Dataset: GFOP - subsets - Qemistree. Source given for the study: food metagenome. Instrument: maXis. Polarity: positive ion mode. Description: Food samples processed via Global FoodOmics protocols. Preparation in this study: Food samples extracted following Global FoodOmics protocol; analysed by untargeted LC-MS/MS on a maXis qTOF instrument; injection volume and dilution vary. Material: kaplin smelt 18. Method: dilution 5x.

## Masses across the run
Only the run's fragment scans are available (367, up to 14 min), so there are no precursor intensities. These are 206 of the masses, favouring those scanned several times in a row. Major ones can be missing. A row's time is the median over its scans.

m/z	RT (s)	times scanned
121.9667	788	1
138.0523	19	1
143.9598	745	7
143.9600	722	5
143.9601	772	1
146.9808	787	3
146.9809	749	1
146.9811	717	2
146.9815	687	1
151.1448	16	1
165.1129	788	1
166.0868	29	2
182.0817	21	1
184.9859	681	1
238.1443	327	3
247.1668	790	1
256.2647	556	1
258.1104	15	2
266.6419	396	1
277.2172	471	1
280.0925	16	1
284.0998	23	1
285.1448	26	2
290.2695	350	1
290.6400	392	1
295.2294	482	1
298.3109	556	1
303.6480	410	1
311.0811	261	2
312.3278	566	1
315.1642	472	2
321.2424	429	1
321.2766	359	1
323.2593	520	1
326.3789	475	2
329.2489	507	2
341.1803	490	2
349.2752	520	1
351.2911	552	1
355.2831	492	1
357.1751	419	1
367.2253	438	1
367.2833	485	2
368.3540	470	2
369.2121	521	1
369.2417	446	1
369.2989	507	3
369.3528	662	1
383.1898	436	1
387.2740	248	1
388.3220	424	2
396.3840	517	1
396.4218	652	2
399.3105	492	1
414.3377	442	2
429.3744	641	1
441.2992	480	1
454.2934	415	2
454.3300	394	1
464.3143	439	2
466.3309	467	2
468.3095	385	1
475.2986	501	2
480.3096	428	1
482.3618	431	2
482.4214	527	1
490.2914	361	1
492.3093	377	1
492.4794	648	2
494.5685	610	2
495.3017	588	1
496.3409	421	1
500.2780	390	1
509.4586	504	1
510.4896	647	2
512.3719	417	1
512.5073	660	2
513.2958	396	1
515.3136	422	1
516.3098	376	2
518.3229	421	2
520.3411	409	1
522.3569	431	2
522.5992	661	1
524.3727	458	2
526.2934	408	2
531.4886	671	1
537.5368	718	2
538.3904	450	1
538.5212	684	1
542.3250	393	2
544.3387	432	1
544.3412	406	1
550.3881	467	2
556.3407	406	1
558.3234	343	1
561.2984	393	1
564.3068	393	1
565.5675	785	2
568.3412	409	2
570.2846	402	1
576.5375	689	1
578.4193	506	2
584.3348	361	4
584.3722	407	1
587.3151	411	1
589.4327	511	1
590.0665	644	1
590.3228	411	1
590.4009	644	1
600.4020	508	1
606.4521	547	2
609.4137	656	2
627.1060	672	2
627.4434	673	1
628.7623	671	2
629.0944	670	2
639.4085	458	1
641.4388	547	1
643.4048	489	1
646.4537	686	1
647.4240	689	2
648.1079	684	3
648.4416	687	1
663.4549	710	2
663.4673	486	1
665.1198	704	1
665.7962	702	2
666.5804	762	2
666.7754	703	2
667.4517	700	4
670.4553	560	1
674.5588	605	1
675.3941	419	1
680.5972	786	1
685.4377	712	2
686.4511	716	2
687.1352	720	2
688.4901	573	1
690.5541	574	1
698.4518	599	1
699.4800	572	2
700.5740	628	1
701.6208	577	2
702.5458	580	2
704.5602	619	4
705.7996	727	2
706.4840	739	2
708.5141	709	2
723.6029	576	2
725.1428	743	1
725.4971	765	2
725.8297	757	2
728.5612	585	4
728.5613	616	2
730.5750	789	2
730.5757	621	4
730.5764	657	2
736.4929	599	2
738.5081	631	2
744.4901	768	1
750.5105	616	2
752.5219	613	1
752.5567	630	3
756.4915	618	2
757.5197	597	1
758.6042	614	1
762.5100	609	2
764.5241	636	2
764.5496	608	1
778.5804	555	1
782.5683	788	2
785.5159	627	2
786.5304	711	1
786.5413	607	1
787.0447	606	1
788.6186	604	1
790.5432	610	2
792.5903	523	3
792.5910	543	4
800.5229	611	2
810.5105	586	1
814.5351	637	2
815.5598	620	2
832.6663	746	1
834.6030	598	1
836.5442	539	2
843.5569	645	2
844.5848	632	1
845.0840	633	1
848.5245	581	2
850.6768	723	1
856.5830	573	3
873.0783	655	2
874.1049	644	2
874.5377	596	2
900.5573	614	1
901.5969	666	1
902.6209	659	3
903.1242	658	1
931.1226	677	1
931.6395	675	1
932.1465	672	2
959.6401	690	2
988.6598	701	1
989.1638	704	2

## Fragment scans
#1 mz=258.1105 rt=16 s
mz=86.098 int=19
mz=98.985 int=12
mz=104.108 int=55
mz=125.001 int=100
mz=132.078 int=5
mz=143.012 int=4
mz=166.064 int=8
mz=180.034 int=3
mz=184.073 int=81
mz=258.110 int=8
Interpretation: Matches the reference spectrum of Glycero-3-phosphocholine. Formula C8H20NO6P, ion [M+H]+, structure C[N+](C)(C)CCOP(=O)([O-])OCC(O)CO. Class: Lipids and lipid-like molecules / Glycerophospholipids.

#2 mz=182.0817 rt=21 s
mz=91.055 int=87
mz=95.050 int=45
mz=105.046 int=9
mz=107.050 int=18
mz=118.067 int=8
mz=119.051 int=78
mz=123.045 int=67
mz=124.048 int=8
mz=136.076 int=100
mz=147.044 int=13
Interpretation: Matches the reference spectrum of Tyrosine. Formula C9H11NO3, ion [M+H]+, structure C(=O)(O)C(N)Cc1ccc(O)cc1. No standard was run, so an isomer is possible. (Organic acids and derivatives > Carboxylic acids and derivatives)

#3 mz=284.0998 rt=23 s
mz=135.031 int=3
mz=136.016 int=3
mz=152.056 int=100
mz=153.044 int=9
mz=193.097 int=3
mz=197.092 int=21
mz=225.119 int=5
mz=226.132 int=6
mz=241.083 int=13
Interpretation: [M+H]+ of C10H13N5O5; a weak lead is Guanosine, Nc1nc2c(ncn2C2OC(CO)C(O)C2O)c(=O)[nH]1 or something close to it.
Ranked candidates for C10H13N5O5 [M+H]+: Guanosine, Nc1nc2c(ncn2C2OC(CO)C(O)C2O)c(=O)[nH]1 (0.09); Nc1[nH]c(=O)nc2c1ncn2C1(O)C(O)COC1CO (0.04); something else (0.87)

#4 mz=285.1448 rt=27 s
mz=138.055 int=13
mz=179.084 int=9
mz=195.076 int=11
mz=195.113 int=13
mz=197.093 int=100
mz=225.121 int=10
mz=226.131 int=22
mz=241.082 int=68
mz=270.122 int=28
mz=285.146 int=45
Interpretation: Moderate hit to Palythene, CC=CNC1=C(OC)C(=NCC(=O)O)CC(O)(CO)C1; C13H20N2O5 as [M+H]+. The formula is firmer than the structure. The spectrum does not separate it from CCC=NC1=C(OC)C(=NCC(=O)O)CC(O)(CO)C1. Belongs to Organic acids and derivatives > Carboxylic acids and derivatives.

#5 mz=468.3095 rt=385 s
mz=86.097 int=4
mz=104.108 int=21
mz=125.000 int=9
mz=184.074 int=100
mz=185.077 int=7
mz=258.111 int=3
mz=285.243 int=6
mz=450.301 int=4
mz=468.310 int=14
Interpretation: Level 3: LPC 14:0 | C22H46NO7P | [M+H]+.

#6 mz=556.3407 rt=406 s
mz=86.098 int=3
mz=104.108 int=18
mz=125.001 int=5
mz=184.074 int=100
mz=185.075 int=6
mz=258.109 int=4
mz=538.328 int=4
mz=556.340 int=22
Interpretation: Level 3: LPC 21:5 | C29H50NO7P | [M+H]+. The chain is known only by its carbons and double bonds.

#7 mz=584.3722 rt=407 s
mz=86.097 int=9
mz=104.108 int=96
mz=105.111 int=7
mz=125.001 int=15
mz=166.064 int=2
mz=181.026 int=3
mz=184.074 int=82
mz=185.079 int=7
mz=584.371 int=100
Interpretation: Fragments are those of a lysophosphatidylcholine. Mass fits LPC 23:5, C31H54NO7P, as [M+H]+. Double-bond position and branching are not determined.

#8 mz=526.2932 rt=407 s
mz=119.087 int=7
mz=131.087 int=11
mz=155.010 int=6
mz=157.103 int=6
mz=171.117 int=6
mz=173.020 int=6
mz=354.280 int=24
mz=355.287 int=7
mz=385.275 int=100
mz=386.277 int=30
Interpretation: Lipid: LPE 22:6 (C27H44NO7P, [M+H]+).

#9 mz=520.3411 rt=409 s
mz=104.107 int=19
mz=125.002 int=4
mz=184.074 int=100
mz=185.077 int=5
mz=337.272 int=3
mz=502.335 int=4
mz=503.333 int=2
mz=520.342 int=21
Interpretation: lysophosphatidylcholine; LPC 18:2; C26H50NO7P; [M+H]+.

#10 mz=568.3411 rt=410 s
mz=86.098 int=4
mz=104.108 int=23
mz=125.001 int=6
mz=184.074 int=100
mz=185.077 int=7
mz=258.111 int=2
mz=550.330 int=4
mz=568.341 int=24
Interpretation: LPC 22:6, C30H50NO7P, [M+H]+; lysophosphatidylcholine by its class-specific fragments. Double-bond position and branching are not determined.

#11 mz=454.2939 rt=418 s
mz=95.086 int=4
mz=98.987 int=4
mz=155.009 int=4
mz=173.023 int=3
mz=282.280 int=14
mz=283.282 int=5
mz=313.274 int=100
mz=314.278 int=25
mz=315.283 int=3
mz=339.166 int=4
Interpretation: LPE 16:0, C21H44NO7P, [M+H]+; lysophosphatidylethanolamine by its class-specific fragments.

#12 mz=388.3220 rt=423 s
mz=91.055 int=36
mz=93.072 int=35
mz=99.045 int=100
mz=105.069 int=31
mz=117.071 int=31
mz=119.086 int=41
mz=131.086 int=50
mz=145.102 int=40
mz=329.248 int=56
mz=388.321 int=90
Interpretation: Neutral losses: C3H9N to 329.248. A weak lead: FA 20:5 ester of choline, C25H42NO2, [M]+.

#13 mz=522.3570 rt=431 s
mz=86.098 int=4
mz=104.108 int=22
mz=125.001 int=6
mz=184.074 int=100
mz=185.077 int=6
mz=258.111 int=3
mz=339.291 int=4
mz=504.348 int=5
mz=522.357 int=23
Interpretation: LPC 18:1, C26H52NO7P, [M+H]+; lysophosphatidylcholine by its class-specific fragments. Double-bond position and branching are not determined.

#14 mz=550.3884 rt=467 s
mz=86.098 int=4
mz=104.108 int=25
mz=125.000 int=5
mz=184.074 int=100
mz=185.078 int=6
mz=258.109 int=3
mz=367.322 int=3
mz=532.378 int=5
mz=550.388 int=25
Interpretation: lysophosphatidylcholine; LPC 20:1; C28H56NO7P; [M+H]+. Double-bond position and branching are not determined.

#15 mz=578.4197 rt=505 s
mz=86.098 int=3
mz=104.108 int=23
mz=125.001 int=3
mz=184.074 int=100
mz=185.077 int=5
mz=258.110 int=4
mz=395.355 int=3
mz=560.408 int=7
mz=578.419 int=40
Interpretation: Fragments are those of a lysophosphatidylcholine. Mass fits LPC 22:1, C30H60NO7P, as [M+H]+.

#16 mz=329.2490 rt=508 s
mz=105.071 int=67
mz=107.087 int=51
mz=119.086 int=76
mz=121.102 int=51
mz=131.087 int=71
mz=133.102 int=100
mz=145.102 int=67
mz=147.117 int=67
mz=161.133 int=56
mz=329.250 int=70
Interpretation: Lipid FA 22:6 (C22H32O2, [M+H]+), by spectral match. Double-bond position and branching are not determined. Class: fatty acid.

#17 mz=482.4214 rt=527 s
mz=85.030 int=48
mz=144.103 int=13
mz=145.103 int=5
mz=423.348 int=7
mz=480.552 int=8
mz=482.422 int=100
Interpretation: acylcarnitine; CAR 22:1; C29H55NO4; [M+H]+. Double-bond position and branching are not determined.

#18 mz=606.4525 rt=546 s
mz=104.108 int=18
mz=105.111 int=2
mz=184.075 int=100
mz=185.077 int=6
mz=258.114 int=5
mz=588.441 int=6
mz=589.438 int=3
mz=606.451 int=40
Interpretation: Fragments are those of a lysophosphatidylcholine. Mass fits LPC 24:1, C32H64NO7P, as [M+H]+.

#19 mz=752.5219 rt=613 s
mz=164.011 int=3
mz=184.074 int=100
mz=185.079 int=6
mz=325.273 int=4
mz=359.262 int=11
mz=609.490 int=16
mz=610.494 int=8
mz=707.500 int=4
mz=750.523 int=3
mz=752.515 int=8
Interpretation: phosphatidylcholine; PC 34:5; C42H74NO8P; [M+H]+. Sum composition; the individual chains are not resolved.

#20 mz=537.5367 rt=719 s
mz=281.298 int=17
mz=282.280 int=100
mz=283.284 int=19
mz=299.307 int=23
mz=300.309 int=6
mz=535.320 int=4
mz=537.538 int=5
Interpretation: [M+H]+ of C34H68N2O2; a weak lead is N-[2-(hexadecanoylamino)ethyl]hexadecanamide, CCCCCCCCCCCCCCCC(=O)NCCNC(=O)CCCCCCCCCCCCCCC or something close to it. Class: Fatty Acyls.

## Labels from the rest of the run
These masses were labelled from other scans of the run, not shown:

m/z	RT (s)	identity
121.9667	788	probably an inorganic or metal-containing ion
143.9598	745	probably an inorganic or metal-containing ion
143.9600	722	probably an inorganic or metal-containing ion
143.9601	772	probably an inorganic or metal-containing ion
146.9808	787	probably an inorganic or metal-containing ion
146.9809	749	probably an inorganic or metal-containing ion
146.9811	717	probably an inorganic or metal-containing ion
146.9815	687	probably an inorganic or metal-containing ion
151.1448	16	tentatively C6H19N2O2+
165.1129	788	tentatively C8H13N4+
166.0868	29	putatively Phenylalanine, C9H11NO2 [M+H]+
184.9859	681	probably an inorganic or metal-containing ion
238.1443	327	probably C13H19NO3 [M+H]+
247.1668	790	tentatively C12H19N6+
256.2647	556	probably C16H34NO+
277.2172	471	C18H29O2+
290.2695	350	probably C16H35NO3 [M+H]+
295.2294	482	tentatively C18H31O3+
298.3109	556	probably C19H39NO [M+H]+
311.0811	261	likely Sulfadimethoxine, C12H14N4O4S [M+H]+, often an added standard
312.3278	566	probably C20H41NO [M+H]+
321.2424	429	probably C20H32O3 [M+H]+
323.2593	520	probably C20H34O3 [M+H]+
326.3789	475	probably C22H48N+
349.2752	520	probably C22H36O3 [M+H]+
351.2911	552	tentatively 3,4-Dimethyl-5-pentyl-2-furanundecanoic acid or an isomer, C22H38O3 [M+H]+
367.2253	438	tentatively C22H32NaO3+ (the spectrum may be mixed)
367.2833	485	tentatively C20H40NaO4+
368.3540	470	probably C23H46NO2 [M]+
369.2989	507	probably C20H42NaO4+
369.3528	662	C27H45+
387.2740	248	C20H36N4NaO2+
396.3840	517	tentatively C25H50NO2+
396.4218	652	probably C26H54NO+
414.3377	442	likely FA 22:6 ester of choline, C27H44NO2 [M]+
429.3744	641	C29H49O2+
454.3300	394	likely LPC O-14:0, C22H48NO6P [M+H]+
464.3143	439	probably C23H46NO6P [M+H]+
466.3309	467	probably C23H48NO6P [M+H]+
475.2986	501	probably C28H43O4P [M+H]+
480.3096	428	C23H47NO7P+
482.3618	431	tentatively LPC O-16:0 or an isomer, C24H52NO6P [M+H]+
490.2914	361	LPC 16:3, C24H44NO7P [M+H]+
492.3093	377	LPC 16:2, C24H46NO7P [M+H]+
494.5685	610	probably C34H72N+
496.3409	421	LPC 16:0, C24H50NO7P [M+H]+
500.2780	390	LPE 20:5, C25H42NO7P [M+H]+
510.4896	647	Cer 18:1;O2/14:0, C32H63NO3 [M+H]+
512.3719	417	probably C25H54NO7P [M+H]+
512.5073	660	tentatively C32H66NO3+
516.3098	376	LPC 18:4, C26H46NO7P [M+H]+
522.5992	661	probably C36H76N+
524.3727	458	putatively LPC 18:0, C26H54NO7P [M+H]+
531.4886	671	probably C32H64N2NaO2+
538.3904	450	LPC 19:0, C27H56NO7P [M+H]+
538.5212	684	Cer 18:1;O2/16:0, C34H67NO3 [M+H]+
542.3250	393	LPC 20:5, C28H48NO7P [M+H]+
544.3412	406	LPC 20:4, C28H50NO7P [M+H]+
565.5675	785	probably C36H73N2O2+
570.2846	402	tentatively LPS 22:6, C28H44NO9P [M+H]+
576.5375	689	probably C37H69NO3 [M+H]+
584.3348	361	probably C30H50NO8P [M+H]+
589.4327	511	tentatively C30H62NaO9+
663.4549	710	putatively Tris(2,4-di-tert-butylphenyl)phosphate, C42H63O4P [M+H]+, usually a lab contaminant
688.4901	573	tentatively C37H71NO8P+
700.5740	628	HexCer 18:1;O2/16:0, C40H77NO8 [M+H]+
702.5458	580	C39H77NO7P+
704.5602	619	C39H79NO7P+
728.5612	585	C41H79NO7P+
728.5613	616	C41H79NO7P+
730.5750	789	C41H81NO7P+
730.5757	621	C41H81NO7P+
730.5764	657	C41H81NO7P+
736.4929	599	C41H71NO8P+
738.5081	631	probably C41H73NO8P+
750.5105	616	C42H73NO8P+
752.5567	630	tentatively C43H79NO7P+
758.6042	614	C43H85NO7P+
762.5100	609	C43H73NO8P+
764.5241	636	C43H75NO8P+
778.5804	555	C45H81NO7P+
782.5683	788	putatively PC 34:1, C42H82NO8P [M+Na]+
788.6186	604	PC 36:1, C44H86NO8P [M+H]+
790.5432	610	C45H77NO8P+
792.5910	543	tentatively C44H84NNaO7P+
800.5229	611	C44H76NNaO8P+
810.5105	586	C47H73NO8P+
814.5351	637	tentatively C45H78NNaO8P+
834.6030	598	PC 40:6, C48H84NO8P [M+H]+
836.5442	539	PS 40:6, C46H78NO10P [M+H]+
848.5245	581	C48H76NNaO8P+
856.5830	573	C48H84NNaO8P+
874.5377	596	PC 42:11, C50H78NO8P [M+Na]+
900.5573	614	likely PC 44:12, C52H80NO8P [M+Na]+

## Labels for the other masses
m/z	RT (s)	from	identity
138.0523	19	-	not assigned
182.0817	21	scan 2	putatively Tyrosine, C9H11NO3 [M+H]+
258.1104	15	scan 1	putatively Glycero-3-phosphocholine, C8H20NO6P [M+H]+
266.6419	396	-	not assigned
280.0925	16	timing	probably [M+Na]+ of the molecule that gives 258.1104 (putatively Glycero-3-phosphocholine)
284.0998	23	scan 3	tentatively Guanosine or an isomer, C10H13N5O5 [M+H]+
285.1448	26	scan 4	tentatively Palythene or an isomer, C13H20N2O5 [M+H]+
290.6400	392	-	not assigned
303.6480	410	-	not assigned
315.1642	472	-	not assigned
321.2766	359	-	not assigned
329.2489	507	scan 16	putatively FA 22:6, C22H32O2 [M+H]+
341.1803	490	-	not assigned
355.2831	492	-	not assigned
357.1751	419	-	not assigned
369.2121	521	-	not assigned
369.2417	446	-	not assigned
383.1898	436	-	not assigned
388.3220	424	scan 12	tentatively FA 20:5 ester of choline, C25H42NO2 [M]+
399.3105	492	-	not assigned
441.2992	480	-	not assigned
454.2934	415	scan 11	LPE 16:0, C21H44NO7P [M+H]+
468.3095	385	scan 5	LPC 14:0, C22H46NO7P [M+H]+
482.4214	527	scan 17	CAR 22:1, C29H55NO4 [M+H]+
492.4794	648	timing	probably [M+H-H2O]+ of the molecule that gives 510.4896 (Cer 18:1;O2/14:0)
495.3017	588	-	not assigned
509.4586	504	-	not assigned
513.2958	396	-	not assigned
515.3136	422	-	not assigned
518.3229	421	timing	probably [M+Na]+ of the molecule that gives 496.3409 (LPC 16:0)
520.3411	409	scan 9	LPC 18:2, C26H50NO7P [M+H]+
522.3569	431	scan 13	LPC 18:1, C26H52NO7P [M+H]+
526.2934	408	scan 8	LPE 22:6, C27H44NO7P [M+H]+
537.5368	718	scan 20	tentatively N-[2-(hexadecanoylamino)ethyl]hexadecanamide or an isomer, C34H68N2O2 [M+H]+, usually a lab contaminant
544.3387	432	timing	probably [M+Na]+ of the molecule that gives 522.3569 (LPC 18:1)
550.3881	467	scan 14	LPC 20:1, C28H56NO7P [M+H]+
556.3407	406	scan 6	LPC 21:5, C29H50NO7P [M+H]+
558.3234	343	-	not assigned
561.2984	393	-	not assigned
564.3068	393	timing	probably [M+Na]+ of the molecule that gives 542.3250 (LPC 20:5)
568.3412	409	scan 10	LPC 22:6, C30H50NO7P [M+H]+
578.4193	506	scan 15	LPC 22:1, C30H60NO7P [M+H]+
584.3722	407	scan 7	LPC 23:5, C31H54NO7P [M+H]+
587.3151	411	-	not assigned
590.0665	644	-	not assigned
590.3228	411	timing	probably [M+Na]+ of the molecule that gives 568.3412 (LPC 22:6)
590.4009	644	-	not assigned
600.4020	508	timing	probably [M+Na]+ of the molecule that gives 578.4193 (LPC 22:1)
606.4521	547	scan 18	LPC 24:1, C32H64NO7P [M+H]+
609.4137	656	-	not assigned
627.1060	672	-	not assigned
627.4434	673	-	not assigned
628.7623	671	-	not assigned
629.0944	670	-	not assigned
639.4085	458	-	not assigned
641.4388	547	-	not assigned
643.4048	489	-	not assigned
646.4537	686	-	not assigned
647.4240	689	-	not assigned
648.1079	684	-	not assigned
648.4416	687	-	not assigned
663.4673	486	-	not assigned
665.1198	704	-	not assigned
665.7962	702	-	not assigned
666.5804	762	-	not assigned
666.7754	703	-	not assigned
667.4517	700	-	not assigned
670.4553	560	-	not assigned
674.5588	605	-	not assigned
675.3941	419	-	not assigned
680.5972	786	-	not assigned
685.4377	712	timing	probably [M+Na]+ of the molecule that gives 663.4549 (putatively Tris(2,4-di-tert-butylphenyl)phosphate), usually a lab contaminant
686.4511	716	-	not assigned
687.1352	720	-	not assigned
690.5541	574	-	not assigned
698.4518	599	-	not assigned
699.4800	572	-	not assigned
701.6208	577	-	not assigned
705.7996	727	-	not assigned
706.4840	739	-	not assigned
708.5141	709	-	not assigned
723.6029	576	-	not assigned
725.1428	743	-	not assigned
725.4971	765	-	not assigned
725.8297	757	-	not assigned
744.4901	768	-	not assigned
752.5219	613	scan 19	PC 34:5, C42H74NO8P [M+H]+
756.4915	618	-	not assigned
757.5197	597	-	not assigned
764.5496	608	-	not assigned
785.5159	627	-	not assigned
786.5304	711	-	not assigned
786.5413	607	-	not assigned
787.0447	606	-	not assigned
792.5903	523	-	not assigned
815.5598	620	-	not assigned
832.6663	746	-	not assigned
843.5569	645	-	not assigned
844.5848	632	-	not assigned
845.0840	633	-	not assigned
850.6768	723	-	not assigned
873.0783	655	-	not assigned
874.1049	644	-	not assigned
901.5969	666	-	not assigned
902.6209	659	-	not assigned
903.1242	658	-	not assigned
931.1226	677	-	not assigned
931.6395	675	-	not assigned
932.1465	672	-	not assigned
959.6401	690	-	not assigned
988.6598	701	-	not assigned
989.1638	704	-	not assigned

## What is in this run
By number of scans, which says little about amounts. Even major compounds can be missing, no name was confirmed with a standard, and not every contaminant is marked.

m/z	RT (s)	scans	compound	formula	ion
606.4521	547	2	LPC 24:1	C32H64NO7P	[M+H]+
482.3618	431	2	tentatively LPC O-16:0 or an isomer	C24H52NO6P	[M+H]+
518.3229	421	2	LPC 16:0	C24H50NO7P	probably [M+Na]+
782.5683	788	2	putatively PC 34:1	C42H82NO8P	[M+Na]+
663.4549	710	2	putatively Tris(2,4-di-tert-butylphenyl)phosphate, usually a lab contaminant	C42H63O4P	[M+H]+
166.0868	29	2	putatively Phenylalanine	C9H11NO2	[M+H]+
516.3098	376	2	LPC 18:4	C26H46NO7P	[M+H]+
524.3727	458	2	putatively LPC 18:0	C26H54NO7P	[M+H]+
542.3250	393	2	LPC 20:5	C28H48NO7P	[M+H]+
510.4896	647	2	Cer 18:1;O2/14:0	C32H63NO3	[M+H]+
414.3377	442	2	likely FA 22:6 ester of choline	C27H44NO2	[M]+
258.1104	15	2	putatively Glycero-3-phosphocholine	C8H20NO6P	[M+H]+
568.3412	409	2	LPC 22:6	C30H50NO7P	[M+H]+
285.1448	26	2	tentatively Palythene or an isomer	C13H20N2O5	[M+H]+
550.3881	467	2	LPC 20:1	C28H56NO7P	[M+H]+
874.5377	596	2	PC 42:11	C50H78NO8P	[M+Na]+
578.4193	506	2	LPC 22:1	C30H60NO7P	[M+H]+
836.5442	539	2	PS 40:6	C46H78NO10P	[M+H]+
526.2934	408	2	LPE 22:6	C27H44NO7P	[M+H]+
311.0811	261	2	likely Sulfadimethoxine, often an added standard	C12H14N4O4S	[M+H]+
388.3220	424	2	tentatively FA 20:5 ester of choline	C25H42NO2	[M]+
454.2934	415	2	LPE 16:0	C21H44NO7P	[M+H]+
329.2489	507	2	putatively FA 22:6	C22H32O2	[M+H]+
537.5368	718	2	tentatively N-[2-(hexadecanoylamino)ethyl]hexadecanamide or an isomer, usually a lab contaminant	C34H68N2O2	[M+H]+
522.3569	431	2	LPC 18:1	C26H52NO7P	[M+H]+
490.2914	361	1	LPC 16:3	C24H44NO7P	[M+H]+
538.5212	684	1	Cer 18:1;O2/16:0	C34H67NO3	[M+H]+
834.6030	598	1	PC 40:6	C48H84NO8P	[M+H]+
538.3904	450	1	LPC 19:0	C27H56NO7P	[M+H]+
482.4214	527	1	CAR 22:1	C29H55NO4	[M+H]+
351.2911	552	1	tentatively 3,4-Dimethyl-5-pentyl-2-furanundecanoic acid or an isomer	C22H38O3	[M+H]+
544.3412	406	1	LPC 20:4	C28H50NO7P	[M+H]+
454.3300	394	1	likely LPC O-14:0	C22H48NO6P	[M+H]+
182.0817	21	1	putatively Tyrosine	C9H11NO3	[M+H]+
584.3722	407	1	LPC 23:5	C31H54NO7P	[M+H]+
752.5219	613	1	PC 34:5	C42H74NO8P	[M+H]+
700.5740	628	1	HexCer 18:1;O2/16:0	C40H77NO8	[M+H]+
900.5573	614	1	likely PC 44:12	C52H80NO8P	[M+Na]+
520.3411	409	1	LPC 18:2	C26H50NO7P	[M+H]+
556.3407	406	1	LPC 21:5	C29H50NO7P	[M+H]+
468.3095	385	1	LPC 14:0	C22H46NO7P	[M+H]+
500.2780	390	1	LPE 20:5	C25H42NO7P	[M+H]+
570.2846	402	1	tentatively LPS 22:6	C28H44NO9P	[M+H]+
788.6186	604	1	PC 36:1	C44H86NO8P	[M+H]+
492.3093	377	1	LPC 16:2	C24H46NO7P	[M+H]+
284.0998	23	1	tentatively Guanosine or an isomer	C10H13N5O5	[M+H]+